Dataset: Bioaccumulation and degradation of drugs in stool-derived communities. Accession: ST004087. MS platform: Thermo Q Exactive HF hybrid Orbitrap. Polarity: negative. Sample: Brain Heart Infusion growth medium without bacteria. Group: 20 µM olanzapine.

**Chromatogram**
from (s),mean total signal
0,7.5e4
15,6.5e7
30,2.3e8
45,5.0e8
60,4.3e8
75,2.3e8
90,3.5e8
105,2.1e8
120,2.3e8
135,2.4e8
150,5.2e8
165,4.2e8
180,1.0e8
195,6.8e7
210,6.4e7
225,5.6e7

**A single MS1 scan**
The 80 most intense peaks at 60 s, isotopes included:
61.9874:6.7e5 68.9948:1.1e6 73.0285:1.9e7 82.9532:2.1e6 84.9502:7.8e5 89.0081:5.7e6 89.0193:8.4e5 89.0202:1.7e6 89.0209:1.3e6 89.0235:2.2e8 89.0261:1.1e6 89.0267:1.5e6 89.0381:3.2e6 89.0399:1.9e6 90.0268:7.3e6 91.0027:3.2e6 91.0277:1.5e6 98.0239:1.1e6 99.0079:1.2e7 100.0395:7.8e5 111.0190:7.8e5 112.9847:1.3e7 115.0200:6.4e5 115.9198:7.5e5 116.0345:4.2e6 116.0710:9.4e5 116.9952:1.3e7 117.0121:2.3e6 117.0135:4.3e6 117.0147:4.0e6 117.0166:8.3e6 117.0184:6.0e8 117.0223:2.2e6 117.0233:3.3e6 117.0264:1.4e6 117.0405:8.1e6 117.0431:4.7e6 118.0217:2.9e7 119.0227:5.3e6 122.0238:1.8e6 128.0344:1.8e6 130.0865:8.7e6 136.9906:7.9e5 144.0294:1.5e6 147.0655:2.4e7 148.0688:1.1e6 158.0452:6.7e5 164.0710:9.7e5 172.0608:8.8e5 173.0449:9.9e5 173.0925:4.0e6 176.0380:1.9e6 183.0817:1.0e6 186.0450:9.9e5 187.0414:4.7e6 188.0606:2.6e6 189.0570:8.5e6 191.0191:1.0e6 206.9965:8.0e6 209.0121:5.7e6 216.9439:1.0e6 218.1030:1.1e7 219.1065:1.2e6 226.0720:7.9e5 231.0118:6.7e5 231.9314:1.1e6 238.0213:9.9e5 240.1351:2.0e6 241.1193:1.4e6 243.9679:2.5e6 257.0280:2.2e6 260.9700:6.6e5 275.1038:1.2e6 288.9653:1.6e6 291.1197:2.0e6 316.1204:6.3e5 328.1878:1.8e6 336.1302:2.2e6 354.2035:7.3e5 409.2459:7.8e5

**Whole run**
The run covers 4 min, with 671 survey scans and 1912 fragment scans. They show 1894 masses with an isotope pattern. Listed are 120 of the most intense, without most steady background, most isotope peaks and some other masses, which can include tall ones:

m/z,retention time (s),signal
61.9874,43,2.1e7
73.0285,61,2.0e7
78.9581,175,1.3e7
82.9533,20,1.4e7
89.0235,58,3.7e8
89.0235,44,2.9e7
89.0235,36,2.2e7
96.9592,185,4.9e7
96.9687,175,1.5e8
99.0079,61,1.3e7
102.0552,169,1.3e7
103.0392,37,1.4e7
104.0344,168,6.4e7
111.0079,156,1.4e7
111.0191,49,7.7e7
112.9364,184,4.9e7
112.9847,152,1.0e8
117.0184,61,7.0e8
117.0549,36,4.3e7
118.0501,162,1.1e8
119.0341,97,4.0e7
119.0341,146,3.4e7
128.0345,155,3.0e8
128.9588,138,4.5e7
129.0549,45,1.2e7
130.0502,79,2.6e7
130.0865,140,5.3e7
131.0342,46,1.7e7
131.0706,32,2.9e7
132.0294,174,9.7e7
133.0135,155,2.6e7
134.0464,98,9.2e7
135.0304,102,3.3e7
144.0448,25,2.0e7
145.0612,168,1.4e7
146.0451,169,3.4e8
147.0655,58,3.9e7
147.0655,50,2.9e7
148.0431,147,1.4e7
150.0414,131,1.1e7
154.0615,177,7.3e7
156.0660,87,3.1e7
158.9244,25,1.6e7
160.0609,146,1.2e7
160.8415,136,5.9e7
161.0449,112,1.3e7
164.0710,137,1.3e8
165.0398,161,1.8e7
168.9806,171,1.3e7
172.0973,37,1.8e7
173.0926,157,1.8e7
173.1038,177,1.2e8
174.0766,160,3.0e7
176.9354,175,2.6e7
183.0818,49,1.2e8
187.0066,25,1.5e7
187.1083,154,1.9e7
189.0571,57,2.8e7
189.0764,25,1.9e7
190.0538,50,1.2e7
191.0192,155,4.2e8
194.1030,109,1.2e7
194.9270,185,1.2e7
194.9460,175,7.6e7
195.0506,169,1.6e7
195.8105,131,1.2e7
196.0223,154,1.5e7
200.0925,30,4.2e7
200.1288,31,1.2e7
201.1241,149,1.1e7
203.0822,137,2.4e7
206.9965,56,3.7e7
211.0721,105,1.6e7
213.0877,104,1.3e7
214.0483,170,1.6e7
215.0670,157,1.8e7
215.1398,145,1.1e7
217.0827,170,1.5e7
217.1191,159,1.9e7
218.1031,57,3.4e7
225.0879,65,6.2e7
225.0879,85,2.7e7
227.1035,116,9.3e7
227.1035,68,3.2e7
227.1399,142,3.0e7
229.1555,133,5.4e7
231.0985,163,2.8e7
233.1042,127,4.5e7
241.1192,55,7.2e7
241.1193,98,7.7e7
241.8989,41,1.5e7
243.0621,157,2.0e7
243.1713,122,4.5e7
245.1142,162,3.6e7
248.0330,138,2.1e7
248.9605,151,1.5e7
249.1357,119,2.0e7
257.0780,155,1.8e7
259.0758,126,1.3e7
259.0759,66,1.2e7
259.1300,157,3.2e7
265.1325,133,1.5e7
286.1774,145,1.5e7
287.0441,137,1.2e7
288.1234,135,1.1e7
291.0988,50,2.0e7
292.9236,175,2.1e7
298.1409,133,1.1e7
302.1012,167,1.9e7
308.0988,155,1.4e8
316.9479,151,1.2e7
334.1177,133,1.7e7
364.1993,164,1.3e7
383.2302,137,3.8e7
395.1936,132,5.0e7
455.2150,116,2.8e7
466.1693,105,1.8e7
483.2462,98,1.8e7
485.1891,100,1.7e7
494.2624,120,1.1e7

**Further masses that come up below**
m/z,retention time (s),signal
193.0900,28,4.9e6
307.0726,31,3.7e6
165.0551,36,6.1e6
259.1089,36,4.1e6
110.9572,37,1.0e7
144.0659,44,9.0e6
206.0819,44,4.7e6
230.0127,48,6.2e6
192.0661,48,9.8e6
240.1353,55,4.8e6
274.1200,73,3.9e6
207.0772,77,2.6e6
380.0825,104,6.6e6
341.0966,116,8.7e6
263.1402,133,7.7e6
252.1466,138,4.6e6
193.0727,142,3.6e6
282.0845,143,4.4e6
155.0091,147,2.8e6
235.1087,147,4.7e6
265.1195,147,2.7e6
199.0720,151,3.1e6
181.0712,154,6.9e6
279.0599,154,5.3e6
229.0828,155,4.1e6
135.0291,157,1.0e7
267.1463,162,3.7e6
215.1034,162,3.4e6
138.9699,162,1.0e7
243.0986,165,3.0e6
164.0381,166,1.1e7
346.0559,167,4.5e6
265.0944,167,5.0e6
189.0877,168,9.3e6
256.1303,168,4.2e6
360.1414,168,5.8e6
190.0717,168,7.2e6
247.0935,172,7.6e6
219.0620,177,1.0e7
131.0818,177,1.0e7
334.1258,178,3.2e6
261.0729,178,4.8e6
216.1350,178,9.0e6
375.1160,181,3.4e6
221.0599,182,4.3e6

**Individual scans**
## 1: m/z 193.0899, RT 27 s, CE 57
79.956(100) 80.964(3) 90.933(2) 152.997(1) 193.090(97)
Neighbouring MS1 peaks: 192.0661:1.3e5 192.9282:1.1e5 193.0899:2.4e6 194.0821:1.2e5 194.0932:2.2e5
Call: [M-H]- of C8H18O3S; best candidate, uncertain: octane-1-sulfonic acid, CCCCCCCCS(=O)(=O)O. Confidence 0.66. Class: Organic sulfonic acids and derivatives.
Possible structures for C8H18O3S [M-H]- (probability):
  octane-1-sulfonic acid, CCCCCCCCS(=O)(=O)O: 66%
  not listed: 34%

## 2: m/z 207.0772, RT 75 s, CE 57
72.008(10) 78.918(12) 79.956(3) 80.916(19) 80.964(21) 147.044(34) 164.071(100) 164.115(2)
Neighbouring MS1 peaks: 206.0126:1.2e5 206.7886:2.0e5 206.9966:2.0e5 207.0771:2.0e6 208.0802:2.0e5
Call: Likely N-carbamoylphenylalanine, NC(=O)NC(Cc1ccccc1)C(=O)O (C10H12N2O3, [M-H]-). Confidence 0.77. Class: Carboxylic acids and derivatives.
Peak assignments:
  164.071 = C9H10NO2- loss of HNCO
  147.044 = C9H7O2- loss of CH4N2O
  72.008 = C2H2NO2-
Possible structures for C10H12N2O3 [M-H]- (probability):
  N-carbamoylphenylalanine, NC(=O)NC(Cc1ccccc1)C(=O)O: 77%
  not listed: 23%

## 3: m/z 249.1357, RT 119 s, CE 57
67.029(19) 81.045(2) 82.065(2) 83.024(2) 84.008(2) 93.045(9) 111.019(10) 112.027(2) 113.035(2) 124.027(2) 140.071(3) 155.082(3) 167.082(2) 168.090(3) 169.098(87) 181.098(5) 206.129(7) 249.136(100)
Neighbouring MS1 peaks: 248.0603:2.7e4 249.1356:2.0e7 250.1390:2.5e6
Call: Tentatively Cyclo(histidyl-leucyl), CC(C)CC1NC(=O)C(Cc2cnc[nH]2)NC1=O or a related isomer (C12H18N4O2, [M-H]-). Confidence 0.67. Class: Carboxylic acids and derivatives.
Peak assignments:
  249.136 = C12H17N4O2- precursor
  206.129 = C11H16N3O- loss of HNCO
  181.098 = C9H13N2O2- loss of C3H4N2
  169.098 = C8H13N2O2- loss of C4H4N2
  111.019 = C4H3N2O2-
  93.045 = C5H5N2-
  67.029 = C3H3N2-

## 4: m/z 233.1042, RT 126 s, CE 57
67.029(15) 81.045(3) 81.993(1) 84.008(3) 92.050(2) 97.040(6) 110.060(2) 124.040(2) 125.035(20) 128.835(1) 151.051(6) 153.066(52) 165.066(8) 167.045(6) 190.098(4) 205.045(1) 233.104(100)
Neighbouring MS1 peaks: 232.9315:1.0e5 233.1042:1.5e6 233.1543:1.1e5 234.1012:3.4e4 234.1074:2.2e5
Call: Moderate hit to Cyclo(his-pro), O=C1NC(Cc2cnc[nH]2)C(=O)N2CCCC12; C11H14N4O2 as [M-H]-. The formula is firmer than the structure. (Organic acids and derivatives > Carboxylic acids and derivatives).
Peak assignments:
  233.104 = C11H13N4O2- precursor
  190.098 = C10H12N3O- loss of HNCO
  165.066 = C8H9N2O2- loss of C3H4N2
  153.066 = C7H9N2O2- loss of C4H4N2
  151.051 = C7H7N2O2- loss of C4H6N2
  125.035 = C5H5N2O2-
  124.040 = C6H6NO2-
  97.040 = C4H5N2O-
  84.008 = C3H2NO2-
  81.045 = C4H5N2-
  67.029 = C3H3N2-

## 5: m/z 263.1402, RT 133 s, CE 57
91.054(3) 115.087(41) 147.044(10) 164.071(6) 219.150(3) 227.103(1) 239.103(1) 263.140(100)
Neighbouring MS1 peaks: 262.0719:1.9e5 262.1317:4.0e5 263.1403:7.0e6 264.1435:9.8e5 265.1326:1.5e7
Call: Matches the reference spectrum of Valylphenylalanine. Formula C14H20N2O3, ion [M-H]-, structure CC(C)C(N)C(=O)NC(Cc1ccccc1)C(=O)O. A positional isomer or stereoisomer could give the same spectrum.
Peak assignments:
  263.140 = C14H19N2O3- precursor
  219.150 = C13H19N2O- loss of CO2
  164.071 = C9H10NO2- loss of C5H9NO
  147.044 = C9H7O2-
  115.087 = C5H11N2O-
  91.054 = C7H7-

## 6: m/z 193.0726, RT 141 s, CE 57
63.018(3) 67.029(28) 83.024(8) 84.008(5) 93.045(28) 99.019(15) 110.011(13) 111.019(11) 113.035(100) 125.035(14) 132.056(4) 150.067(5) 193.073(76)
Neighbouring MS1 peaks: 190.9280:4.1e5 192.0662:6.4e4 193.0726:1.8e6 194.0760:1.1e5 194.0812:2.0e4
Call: Tentatively Cyclo(-Gly-His), O=C1CNC(=O)C(Cc2cnc[nH]2)N1 or a related isomer (C8H10N4O2, [M-H]-). Confidence 0.65. Class: Carboxylic acids and derivatives.
Peak assignments:
  193.073 = C8H9N4O2- precursor
  150.067 = C7H8N3O- loss of HNCO
  132.056 = C7H6N3- loss of CH3NO2
  125.035 = C5H5N2O2- loss of C3H4N2
  113.035 = C4H5N2O2- loss of C4H4N2
  111.019 = C4H3N2O2- loss of C4H6N2
  99.019 = C3H3N2O2- loss of C5H6N2
  93.045 = C5H5N2-
  84.008 = C3H2NO2-
  83.024 = C3H3N2O-
  67.029 = C3H3N2-

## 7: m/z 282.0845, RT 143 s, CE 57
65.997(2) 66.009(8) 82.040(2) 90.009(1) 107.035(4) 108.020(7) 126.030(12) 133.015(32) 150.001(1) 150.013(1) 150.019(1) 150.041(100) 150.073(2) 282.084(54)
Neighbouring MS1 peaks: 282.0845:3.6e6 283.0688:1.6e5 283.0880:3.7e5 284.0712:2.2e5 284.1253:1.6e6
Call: C10H13N5O5, seen as [M-H]-. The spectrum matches Guanosine, Nc1nc(=O)c2ncn(C3OC(CO)C(O)C3O)c2[nH]1 (MSI level 2). A positional isomer or stereoisomer could give the same spectrum. Compound class: Nucleosides, nucleotides, and analogues / Purine nucleosides.
Peak assignments:
  282.084 = C10H12N5O5- precursor
  150.041 = C5H4N5O-
  126.030 = C4H4N3O2-
  108.020 = C4H2N3O-

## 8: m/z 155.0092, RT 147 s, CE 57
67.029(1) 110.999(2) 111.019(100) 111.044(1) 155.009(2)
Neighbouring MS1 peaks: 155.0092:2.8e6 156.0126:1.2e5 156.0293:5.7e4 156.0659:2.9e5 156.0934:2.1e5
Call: [M-H]- of C5H4N2O4; best candidate, uncertain: Orotic acid, O=C(O)c1cc(O)nc(O)n1. Confidence 0.56. Class: Diazines.
Peak assignments:
  155.009 = C5H3N2O4- precursor
  111.019 = C4H3N2O2- loss of CO2
Possible structures for C5H4N2O4 [M-H]- (probability):
  Orotic acid, O=C(O)c1cc(O)nc(O)n1: 56%
  not listed: 44%

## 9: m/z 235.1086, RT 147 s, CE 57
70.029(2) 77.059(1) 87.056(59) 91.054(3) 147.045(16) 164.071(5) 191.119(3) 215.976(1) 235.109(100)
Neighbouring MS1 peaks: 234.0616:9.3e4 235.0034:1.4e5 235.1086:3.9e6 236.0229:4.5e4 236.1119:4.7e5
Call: [M-H]-, C12H16N2O3, CC(N)C(=O)NC(Cc1ccccc1)C(=O)O, Ala-phe [level 2].
Peak assignments:
  235.109 = C12H15N2O3- precursor
  191.119 = C11H15N2O- loss of CO2
  164.071 = C9H10NO2- loss of C3H5NO
  147.045 = C9H7O2- loss of C3H8N2O
  91.054 = C7H7-
  87.056 = C3H7N2O-

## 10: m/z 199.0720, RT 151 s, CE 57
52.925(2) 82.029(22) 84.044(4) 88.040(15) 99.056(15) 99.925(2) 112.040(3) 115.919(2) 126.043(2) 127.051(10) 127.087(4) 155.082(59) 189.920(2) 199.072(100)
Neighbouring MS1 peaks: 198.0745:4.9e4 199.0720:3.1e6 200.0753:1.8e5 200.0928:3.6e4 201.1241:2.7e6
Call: Likely 2-[[(2S)-5-oxopyrrolidine-2-carbonyl]amino]propanoic acid, CC(NC(=O)C1CCC(=O)N1)C(=O)O or a close isomer (C8H12N2O4, [M-H]-). Confidence 0.73. Class: Carboxylic acids and derivatives.
Peak assignments:
  199.072 = C8H11N2O4- precursor
  155.082 = C7H11N2O2- loss of CO2
  127.087 = C6H11N2O- loss of C2O3
  127.051 = C5H7N2O2- loss of C3H4O2
  112.040 = C5H6NO2- loss of C3H5NO2
  99.056 = C4H7N2O-
  88.040 = C3H6NO2-
  84.044 = C4H6NO-
  82.029 = C4H4NO-

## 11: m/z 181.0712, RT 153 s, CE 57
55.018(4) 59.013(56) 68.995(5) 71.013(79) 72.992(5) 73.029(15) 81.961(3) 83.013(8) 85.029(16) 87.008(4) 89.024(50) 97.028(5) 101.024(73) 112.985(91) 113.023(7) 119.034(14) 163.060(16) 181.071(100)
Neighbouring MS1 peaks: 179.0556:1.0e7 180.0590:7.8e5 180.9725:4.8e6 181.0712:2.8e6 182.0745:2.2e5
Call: Likely Mannitol, OCC(O)C(O)C(O)C(O)CO or a close isomer (C6H14O6, [M-H]-). Confidence 0.83. Class: Organooxygen compounds. The spectrum may be mixed.
Peak assignments:
  181.071 = C6H13O6- precursor
  163.060 = C6H11O5- loss of H2O
  119.034 = C4H7O4- loss of C2H6O2
  113.023 = C5H5O3-
  101.024 = C4H5O3-
  97.028 = C5H5O2-
  89.024 = C3H5O3- loss of C3H8O3
  87.008 = C3H3O3-
  85.029 = C4H5O2-
  83.013 = C4H3O2-
  73.029 = C3H5O2-
  72.992 = C2HO3-
  71.013 = C3H3O2-
  59.013 = C2H3O2-
  55.018 = C3H3O-

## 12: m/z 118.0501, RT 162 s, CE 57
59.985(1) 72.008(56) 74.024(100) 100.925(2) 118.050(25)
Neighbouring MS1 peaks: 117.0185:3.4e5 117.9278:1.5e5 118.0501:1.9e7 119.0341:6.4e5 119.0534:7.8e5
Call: threonine, CC(O)C(N)C(=O)O; C4H9NO3, [M-H]-. No standard was run. Confidence 0.93. Class: Carboxylic acids and derivatives.
Peak assignments:
  118.050 = C4H8NO3- precursor
  74.024 = C2H4NO2- glycinate
  72.008 = C2H2NO2- loss of C2H6O
Possible structures for C4H9NO3 [M-H]- (probability):
  threonine, CC(O)C(N)C(=O)O: 93%
  not listed: 7%

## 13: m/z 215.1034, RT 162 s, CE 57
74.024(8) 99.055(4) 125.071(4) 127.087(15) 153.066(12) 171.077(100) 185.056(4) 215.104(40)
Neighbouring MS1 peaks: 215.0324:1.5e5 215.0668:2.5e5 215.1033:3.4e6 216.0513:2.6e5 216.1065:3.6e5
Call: Likely prolylthreonine, CC(O)C(NC(=O)C1CCCN1)C(=O)O or a close isomer (C9H16N2O4, [M-H]-). Confidence 0.74. Class: Carboxylic acids and derivatives.
Peak assignments:
  215.104 = C9H15N2O4- precursor
  171.077 = C7H11N2O3- loss of C2H4O
  153.066 = C7H9N2O2- loss of C2H6O2
  127.087 = C6H11N2O- loss of C3H4O3
  125.071 = C6H9N2O- loss of C3H6O3
  99.055 = C4H7N2O-
  74.024 = C2H4NO2-

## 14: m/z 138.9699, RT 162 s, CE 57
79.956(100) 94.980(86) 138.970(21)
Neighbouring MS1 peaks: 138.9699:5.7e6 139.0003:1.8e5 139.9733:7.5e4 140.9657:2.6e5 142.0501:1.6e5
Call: Likely Sulfoacetic acid, O=C(O)CS(=O)(=O)O (C2H4O5S, [M-H]-). Confidence 0.80. Class: Organic sulfonic acids and derivatives.
Peak assignments:
  138.970 = C2H3O5S- precursor
  94.980 = CH3O3S- loss of CO2
Possible structures for C2H4O5S [M-H]- (probability):
  Sulfoacetic acid, O=C(O)CS(=O)(=O)O: 80%
  not listed: 20%

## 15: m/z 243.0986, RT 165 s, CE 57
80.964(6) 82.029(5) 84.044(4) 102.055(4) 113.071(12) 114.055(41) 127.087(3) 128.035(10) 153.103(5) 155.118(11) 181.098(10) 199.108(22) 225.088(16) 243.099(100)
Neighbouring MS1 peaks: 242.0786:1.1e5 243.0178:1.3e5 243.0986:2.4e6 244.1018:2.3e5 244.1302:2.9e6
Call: Tentatively Prolylglutamic acid, O=C(O)CCC(NC(=O)C1CCCN1)C(=O)O or a related isomer (C10H16N2O5, [M-H]-). Confidence 0.60. Class: Carboxylic acids and derivatives.
Peak assignments:
  243.099 = C10H15N2O5- precursor
  225.088 = C10H13N2O4- loss of H2O
  199.108 = C9H15N2O3- loss of CO2
  181.098 = C9H13N2O2- loss of CH2O3
  155.118 = C8H15N2O- loss of C2O4
  153.103 = C8H13N2O- loss of C2H2O4
  128.035 = C5H6NO3-
  127.087 = C6H11N2O-
  114.055 = C5H8NO2-
  113.071 = C5H9N2O-
  102.055 = C4H8NO2-
  84.044 = C4H6NO-
  82.029 = C4H4NO-

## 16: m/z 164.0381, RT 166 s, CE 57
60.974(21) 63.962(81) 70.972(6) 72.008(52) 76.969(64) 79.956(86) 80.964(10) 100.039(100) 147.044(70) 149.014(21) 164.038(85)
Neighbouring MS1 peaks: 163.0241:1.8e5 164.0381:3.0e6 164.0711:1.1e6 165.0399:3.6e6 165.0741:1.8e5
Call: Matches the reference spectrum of Methionine sulfoxide. Formula C5H11NO3S, ion [M-H]-, structure O=C(O)C(N)CCS(C)=O. No standard was run, so an isomer is possible. Compound class: Organic acids and derivatives > Carboxylic acids and derivatives.
Peak assignments:
  164.038 = C5H10NO3S- precursor
  100.039 = C4H6NO2- loss of CH4OS
  80.964 = HO3S- loss of C5H9N
  76.969 = CHO2S- loss of C4H9NO
  72.008 = C2H2NO2- loss of C3H8OS
  60.974 = CHOS-

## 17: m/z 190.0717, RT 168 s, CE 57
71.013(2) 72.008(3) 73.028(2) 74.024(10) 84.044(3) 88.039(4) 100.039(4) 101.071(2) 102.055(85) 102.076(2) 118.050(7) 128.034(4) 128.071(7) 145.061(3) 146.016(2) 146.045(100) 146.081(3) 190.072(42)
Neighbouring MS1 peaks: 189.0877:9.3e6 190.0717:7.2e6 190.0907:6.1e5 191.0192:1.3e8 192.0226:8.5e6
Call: [M-H]- of C7H13NO5; best candidate, uncertain: N-lactoylthreonine, CC(O)C(=O)NC(C(=O)O)C(C)O. Confidence 0.65. Class: Carboxylic acids and derivatives.
Peak assignments:
  190.072 = C7H12NO5- precursor
  146.045 = C5H8NO4- loss of C2H4O
  128.071 = C6H10NO2- loss of CH2O3
  128.034 = C5H6NO3- loss of C2H6O2
  118.050 = C4H8NO3- loss of C3H4O2
  102.055 = C4H8NO2- loss of C3H4O3
  100.039 = C4H6NO2- loss of C3H6O3
  74.024 = C2H4NO2-
Possible structures for C7H13NO5 [M-H]- (probability):
  N-lactoylthreonine, CC(O)C(=O)NC(C(=O)O)C(C)O: 65%
  not listed: 35%

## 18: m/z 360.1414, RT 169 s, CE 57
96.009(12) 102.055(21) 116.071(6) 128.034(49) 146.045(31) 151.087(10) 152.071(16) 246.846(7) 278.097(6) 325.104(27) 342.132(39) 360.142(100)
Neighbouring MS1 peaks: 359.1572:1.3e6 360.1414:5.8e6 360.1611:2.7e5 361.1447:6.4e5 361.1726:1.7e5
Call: Tentatively Asp-Val-Glu, CC(C)C(NC(=O)C(N)CC(=O)O)C(=O)NC(CCC(=O)O)C(=O)O or a related isomer (C14H23N3O8, [M-H]-). Confidence 0.69. Class: Polypeptides.
Peak assignments:
  360.142 = C14H22N3O8- precursor
  325.104 = C14H17N2O7- loss of H2O + NH3
  278.097 = C9H16N3O7- loss of C5H6O
  152.071 = C8H10NO2-
  151.087 = C8H11N2O-
  146.045 = C5H8NO4-
  128.034 = C5H6NO3-
  116.071 = C5H10NO2-
  102.055 = C4H8NO2-
  96.009 = C4H2NO2-

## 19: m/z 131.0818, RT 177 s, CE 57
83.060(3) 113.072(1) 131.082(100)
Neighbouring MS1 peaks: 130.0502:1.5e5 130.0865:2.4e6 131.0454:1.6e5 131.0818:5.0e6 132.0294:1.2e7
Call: Likely Ornithine, NCCCC(N)C(=O)O (C5H12N2O2, [M-H]-). Confidence 0.80. Class: Carboxylic acids and derivatives.
Peak assignments:
  131.082 = C5H11N2O2- precursor
  113.072 = C5H9N2O- loss of H2O
  83.060 = C4H7N2- loss of CH4O2
Possible structures for C5H12N2O2 [M-H]- (probability):
  Ornithine, NCCCC(N)C(=O)O: 80%
  not listed: 20%

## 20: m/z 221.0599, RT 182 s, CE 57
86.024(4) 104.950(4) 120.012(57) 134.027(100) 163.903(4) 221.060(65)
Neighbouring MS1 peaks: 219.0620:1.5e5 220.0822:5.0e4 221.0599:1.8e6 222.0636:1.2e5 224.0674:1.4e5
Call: Cystathionine, NC(CCSCC(N)C(=O)O)C(=O)O; C7H14N2O4S, [M-H]-. No standard was run. Confidence 0.96. Class: Carboxylic acids and derivatives.
Peak assignments:
  221.060 = C7H13N2O4S- precursor
  134.027 = C4H8NO2S- loss of C3H5NO2
  120.012 = C3H6NO2S-
  86.024 = C3H4NO2-
Possible structures for C7H14N2O4S [M-H]- (probability):
  Cystathionine, NC(CCSCC(N)C(=O)O)C(=O)O: 96%
  not listed: 4%

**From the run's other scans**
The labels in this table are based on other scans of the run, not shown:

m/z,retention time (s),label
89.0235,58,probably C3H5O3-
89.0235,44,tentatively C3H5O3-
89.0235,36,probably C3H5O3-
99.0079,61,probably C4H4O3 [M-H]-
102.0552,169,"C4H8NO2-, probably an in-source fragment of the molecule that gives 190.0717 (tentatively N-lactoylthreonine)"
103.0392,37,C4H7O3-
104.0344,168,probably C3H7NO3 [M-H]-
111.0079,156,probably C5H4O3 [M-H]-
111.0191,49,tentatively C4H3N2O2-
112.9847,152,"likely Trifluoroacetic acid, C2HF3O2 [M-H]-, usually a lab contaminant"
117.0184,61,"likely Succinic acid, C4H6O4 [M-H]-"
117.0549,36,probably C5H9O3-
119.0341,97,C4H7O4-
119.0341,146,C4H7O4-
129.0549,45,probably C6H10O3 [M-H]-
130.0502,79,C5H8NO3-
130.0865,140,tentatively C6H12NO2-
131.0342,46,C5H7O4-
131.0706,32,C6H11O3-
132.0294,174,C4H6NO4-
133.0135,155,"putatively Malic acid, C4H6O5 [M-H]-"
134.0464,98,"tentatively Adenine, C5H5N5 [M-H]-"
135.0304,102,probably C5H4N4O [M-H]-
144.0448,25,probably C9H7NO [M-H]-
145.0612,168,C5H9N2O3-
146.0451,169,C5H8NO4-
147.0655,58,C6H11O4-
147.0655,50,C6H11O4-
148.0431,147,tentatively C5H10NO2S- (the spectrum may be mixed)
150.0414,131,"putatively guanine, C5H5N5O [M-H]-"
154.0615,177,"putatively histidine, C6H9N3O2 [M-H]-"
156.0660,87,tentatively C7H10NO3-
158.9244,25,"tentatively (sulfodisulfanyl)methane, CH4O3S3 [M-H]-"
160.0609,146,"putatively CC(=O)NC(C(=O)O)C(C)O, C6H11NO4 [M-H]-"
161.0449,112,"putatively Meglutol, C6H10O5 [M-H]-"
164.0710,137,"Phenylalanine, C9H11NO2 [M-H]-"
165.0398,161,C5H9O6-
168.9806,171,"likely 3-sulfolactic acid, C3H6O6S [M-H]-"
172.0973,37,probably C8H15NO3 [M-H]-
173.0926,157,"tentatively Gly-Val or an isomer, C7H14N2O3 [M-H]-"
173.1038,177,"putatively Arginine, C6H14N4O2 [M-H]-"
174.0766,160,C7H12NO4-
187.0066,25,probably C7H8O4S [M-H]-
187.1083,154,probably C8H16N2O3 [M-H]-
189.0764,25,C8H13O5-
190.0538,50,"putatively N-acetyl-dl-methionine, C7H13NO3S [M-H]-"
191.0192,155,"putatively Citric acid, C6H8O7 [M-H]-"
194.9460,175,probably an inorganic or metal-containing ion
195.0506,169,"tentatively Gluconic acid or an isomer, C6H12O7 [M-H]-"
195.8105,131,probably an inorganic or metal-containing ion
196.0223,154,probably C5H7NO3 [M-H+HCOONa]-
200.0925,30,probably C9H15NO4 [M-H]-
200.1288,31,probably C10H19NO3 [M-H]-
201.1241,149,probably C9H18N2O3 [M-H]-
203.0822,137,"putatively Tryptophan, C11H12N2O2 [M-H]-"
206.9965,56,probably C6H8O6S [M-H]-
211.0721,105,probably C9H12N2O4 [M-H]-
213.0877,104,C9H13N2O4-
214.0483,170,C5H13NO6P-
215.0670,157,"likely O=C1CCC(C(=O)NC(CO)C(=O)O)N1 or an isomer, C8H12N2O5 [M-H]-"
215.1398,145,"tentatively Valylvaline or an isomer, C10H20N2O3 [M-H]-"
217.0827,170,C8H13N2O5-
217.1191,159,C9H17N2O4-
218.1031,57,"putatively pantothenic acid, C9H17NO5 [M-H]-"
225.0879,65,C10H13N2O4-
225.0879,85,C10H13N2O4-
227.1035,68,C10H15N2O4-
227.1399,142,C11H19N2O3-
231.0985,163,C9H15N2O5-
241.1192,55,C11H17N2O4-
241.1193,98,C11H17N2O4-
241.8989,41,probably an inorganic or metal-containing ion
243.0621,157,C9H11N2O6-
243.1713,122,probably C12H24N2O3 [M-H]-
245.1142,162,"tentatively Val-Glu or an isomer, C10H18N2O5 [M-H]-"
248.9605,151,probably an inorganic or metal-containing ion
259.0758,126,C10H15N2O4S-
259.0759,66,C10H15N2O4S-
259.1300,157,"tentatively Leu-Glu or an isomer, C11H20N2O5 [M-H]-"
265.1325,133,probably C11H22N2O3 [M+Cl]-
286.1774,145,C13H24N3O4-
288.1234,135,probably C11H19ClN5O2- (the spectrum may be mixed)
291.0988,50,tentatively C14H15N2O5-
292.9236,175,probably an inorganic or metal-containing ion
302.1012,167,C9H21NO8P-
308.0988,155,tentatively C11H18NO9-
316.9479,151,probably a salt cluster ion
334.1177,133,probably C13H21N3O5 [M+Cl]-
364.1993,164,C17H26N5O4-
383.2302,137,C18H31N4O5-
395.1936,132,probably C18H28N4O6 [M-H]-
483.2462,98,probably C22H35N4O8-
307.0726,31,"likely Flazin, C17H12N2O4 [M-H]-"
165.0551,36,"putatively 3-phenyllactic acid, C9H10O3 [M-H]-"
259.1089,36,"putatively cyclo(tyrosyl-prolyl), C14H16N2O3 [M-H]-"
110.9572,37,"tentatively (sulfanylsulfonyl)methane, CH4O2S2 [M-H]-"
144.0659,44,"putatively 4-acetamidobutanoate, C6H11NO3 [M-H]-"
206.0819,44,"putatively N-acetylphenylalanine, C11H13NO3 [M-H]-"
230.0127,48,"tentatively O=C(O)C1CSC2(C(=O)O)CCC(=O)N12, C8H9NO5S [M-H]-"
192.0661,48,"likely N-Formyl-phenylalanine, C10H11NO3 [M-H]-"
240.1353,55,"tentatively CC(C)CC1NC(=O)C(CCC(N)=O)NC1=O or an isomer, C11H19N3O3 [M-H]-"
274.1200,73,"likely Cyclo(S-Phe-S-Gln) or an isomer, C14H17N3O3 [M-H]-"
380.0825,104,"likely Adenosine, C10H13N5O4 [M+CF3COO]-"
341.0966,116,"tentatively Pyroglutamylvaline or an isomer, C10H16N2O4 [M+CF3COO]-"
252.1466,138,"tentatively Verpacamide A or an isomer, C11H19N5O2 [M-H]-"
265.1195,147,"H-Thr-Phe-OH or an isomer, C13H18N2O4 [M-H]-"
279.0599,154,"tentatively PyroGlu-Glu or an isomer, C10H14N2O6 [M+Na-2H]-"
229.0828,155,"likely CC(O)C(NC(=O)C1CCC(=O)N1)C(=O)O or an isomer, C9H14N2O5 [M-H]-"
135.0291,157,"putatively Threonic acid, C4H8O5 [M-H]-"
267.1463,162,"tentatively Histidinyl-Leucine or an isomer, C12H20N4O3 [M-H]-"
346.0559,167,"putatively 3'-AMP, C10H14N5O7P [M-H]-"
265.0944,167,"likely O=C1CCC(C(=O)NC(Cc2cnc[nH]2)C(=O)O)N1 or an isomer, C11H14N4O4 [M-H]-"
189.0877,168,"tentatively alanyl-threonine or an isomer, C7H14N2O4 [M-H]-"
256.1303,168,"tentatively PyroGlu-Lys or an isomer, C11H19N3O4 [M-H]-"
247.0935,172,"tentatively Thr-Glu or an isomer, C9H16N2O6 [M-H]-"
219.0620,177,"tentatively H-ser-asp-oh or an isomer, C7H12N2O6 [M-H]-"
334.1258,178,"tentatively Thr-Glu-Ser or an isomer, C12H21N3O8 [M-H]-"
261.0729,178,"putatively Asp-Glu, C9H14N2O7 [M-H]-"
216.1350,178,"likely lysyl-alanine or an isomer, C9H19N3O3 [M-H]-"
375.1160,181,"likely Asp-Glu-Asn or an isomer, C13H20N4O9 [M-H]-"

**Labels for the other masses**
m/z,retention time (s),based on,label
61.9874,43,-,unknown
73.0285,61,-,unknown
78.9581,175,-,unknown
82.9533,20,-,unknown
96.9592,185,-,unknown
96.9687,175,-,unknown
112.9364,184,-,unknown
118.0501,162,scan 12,"threonine, C4H9NO3 [M-H]-"
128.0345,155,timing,probably [M-H]- of the molecule that gives 196.0223 (C5H7NO3)
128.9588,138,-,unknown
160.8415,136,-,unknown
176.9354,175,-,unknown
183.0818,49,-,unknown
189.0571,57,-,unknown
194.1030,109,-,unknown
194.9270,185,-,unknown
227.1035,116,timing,probably [M-H]- of the molecule that gives 341.0966 (tentatively Pyroglutamylvaline or an isomer)
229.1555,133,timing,probably [M-H]- of the molecule that gives 265.1325 (C11H22N2O3)
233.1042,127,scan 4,"tentatively Cyclo(his-pro) or an isomer, C11H14N4O2 [M-H]-"
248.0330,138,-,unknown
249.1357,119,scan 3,"tentatively Cyclo(histidyl-leucyl) or an isomer, C12H18N4O2 [M-H]-"
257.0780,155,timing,probably [M-H]- of the molecule that gives 279.0599 (tentatively PyroGlu-Glu or an isomer)
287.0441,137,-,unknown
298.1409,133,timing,probably [M-H]- of the molecule that gives 334.1177 (C13H21N3O5)
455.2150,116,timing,probably [2M-H]- of the molecule that gives 341.0966 (tentatively Pyroglutamylvaline or an isomer)
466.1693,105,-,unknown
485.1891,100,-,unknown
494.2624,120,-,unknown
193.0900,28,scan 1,"tentatively octane-1-sulfonic acid, C8H18O3S [M-H]-, usually a lab contaminant"
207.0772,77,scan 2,"likely N-carbamoylphenylalanine, C10H12N2O3 [M-H]-"
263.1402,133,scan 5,"putatively Valylphenylalanine, C14H20N2O3 [M-H]-"
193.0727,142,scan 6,"tentatively Cyclo(-Gly-His) or an isomer, C8H10N4O2 [M-H]-"
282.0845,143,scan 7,"putatively Guanosine, C10H13N5O5 [M-H]-"
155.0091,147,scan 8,"tentatively Orotic acid, C5H4N2O4 [M-H]-"
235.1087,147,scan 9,"putatively Ala-phe, C12H16N2O3 [M-H]-"
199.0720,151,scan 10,"likely 2-[[(2S)-5-oxopyrrolidine-2-carbonyl]amino]propanoic acid or an isomer, C8H12N2O4 [M-H]-"
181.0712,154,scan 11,"likely Mannitol or an isomer, C6H14O6 [M-H]- (the spectrum may be mixed)"
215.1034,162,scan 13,"likely prolylthreonine or an isomer, C9H16N2O4 [M-H]-"
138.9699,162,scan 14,"likely Sulfoacetic acid, C2H4O5S [M-H]-"
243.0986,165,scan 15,"tentatively Prolylglutamic acid or an isomer, C10H16N2O5 [M-H]-"
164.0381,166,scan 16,"putatively Methionine sulfoxide, C5H11NO3S [M-H]-"
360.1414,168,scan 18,"tentatively Asp-Val-Glu or an isomer, C14H23N3O8 [M-H]-"
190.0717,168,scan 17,"tentatively N-lactoylthreonine, C7H13NO5 [M-H]-"
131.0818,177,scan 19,"likely Ornithine, C5H12N2O2 [M-H]-"
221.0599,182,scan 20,"Cystathionine, C7H14N2O4S [M-H]-"

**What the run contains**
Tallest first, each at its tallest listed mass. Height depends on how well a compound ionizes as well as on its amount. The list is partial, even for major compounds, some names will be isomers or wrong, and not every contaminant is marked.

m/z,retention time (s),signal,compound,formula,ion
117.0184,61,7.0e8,likely Succinic acid,C4H6O4,[M-H]-
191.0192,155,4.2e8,putatively Citric acid,C6H8O7,[M-H]-
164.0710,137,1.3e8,Phenylalanine,C9H11NO2,[M-H]-
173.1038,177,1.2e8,putatively Arginine,C6H14N4O2,[M-H]-
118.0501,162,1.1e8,threonine,C4H9NO3,[M-H]-
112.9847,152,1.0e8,"likely Trifluoroacetic acid, usually a lab contaminant",C2HF3O2,[M-H]-
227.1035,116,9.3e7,tentatively Pyroglutamylvaline or an isomer,C10H16N2O4,probably [M-H]-
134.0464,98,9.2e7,tentatively Adenine,C5H5N5,[M-H]-
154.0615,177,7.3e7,putatively histidine,C6H9N3O2,[M-H]-
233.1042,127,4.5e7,tentatively Cyclo(his-pro) or an isomer,C11H14N4O2,[M-H]-
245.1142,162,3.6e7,tentatively Val-Glu or an isomer,C10H18N2O5,[M-H]-
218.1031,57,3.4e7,putatively pantothenic acid,C9H17NO5,[M-H]-
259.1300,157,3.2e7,tentatively Leu-Glu or an isomer,C11H20N2O5,[M-H]-
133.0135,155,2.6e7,putatively Malic acid,C4H6O5,[M-H]-
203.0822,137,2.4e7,putatively Tryptophan,C11H12N2O2,[M-H]-
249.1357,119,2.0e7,tentatively Cyclo(histidyl-leucyl) or an isomer,C12H18N4O2,[M-H]-
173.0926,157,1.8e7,tentatively Gly-Val or an isomer,C7H14N2O3,[M-H]-
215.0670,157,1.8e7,likely O=C1CCC(C(=O)NC(CO)C(=O)O)N1 or an isomer,C8H12N2O5,[M-H]-
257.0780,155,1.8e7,tentatively PyroGlu-Glu or an isomer,C10H14N2O6,probably [M-H]-
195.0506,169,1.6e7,tentatively Gluconic acid or an isomer,C6H12O7,[M-H]-
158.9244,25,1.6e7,tentatively (sulfodisulfanyl)methane,CH4O3S3,[M-H]-
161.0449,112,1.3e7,putatively Meglutol,C6H10O5,[M-H]-
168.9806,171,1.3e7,likely 3-sulfolactic acid,C3H6O6S,[M-H]-
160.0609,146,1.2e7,putatively CC(=O)NC(C(=O)O)C(C)O,C6H11NO4,[M-H]-
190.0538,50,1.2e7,putatively N-acetyl-dl-methionine,C7H13NO3S,[M-H]-
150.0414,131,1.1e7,putatively guanine,C5H5N5O,[M-H]-
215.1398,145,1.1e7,tentatively Valylvaline or an isomer,C10H20N2O3,[M-H]-
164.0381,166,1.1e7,putatively Methionine sulfoxide,C5H11NO3S,[M-H]-
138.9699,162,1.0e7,likely Sulfoacetic acid,C2H4O5S,[M-H]-
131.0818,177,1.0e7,likely Ornithine,C5H12N2O2,[M-H]-
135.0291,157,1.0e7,putatively Threonic acid,C4H8O5,[M-H]-
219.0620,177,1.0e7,tentatively H-ser-asp-oh or an isomer,C7H12N2O6,[M-H]-
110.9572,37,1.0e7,tentatively (sulfanylsulfonyl)methane,CH4O2S2,[M-H]-
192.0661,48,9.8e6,likely N-Formyl-phenylalanine,C10H11NO3,[M-H]-
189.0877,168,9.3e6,tentatively alanyl-threonine or an isomer,C7H14N2O4,[M-H]-
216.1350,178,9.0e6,likely lysyl-alanine or an isomer,C9H19N3O3,[M-H]-
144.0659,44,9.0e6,putatively 4-acetamidobutanoate,C6H11NO3,[M-H]-
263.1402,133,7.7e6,putatively Valylphenylalanine,C14H20N2O3,[M-H]-
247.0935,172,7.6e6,tentatively Thr-Glu or an isomer,C9H16N2O6,[M-H]-
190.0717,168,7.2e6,tentatively N-lactoylthreonine,C7H13NO5,[M-H]-
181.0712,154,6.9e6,likely Mannitol or an isomer (the spectrum may be mixed),C6H14O6,[M-H]-
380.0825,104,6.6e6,likely Adenosine,C10H13N5O4,[M+CF3COO]-
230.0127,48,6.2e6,tentatively O=C(O)C1CSC2(C(=O)O)CCC(=O)N12,C8H9NO5S,[M-H]-
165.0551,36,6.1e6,putatively 3-phenyllactic acid,C9H10O3,[M-H]-
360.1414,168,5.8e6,tentatively Asp-Val-Glu or an isomer,C14H23N3O8,[M-H]-
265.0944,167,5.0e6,likely O=C1CCC(C(=O)NC(Cc2cnc[nH]2)C(=O)O)N1 or an isomer,C11H14N4O4,[M-H]-
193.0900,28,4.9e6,"tentatively octane-1-sulfonic acid, usually a lab contaminant",C8H18O3S,[M-H]-
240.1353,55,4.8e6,tentatively CC(C)CC1NC(=O)C(CCC(N)=O)NC1=O or an isomer,C11H19N3O3,[M-H]-
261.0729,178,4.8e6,putatively Asp-Glu,C9H14N2O7,[M-H]-
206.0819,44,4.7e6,putatively N-acetylphenylalanine,C11H13NO3,[M-H]-
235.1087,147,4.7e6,putatively Ala-phe,C12H16N2O3,[M-H]-
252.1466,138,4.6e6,tentatively Verpacamide A or an isomer,C11H19N5O2,[M-H]-
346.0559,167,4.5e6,putatively 3'-AMP,C10H14N5O7P,[M-H]-
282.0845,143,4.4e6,putatively Guanosine,C10H13N5O5,[M-H]-
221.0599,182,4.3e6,Cystathionine,C7H14N2O4S,[M-H]-
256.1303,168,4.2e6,tentatively PyroGlu-Lys or an isomer,C11H19N3O4,[M-H]-
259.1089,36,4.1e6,putatively cyclo(tyrosyl-prolyl),C14H16N2O3,[M-H]-
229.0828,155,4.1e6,likely CC(O)C(NC(=O)C1CCC(=O)N1)C(=O)O or an isomer,C9H14N2O5,[M-H]-
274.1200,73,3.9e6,likely Cyclo(S-Phe-S-Gln) or an isomer,C14H17N3O3,[M-H]-
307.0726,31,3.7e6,likely Flazin,C17H12N2O4,[M-H]-
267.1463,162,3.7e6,tentatively Histidinyl-Leucine or an isomer,C12H20N4O3,[M-H]-
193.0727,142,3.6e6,tentatively Cyclo(-Gly-His) or an isomer,C8H10N4O2,[M-H]-
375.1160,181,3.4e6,likely Asp-Glu-Asn or an isomer,C13H20N4O9,[M-H]-
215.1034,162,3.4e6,likely prolylthreonine or an isomer,C9H16N2O4,[M-H]-
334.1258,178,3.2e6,tentatively Thr-Glu-Ser or an isomer,C12H21N3O8,[M-H]-
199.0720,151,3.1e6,likely 2-[[(2S)-5-oxopyrrolidine-2-carbonyl]amino]propanoic acid or an isomer,C8H12N2O4,[M-H]-
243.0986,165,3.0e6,tentatively Prolylglutamic acid or an isomer,C10H16N2O5,[M-H]-
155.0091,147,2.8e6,tentatively Orotic acid,C5H4N2O4,[M-H]-
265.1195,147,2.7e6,H-Thr-Phe-OH or an isomer,C13H18N2O4,[M-H]-
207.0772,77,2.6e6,likely N-carbamoylphenylalanine,C10H12N2O3,[M-H]-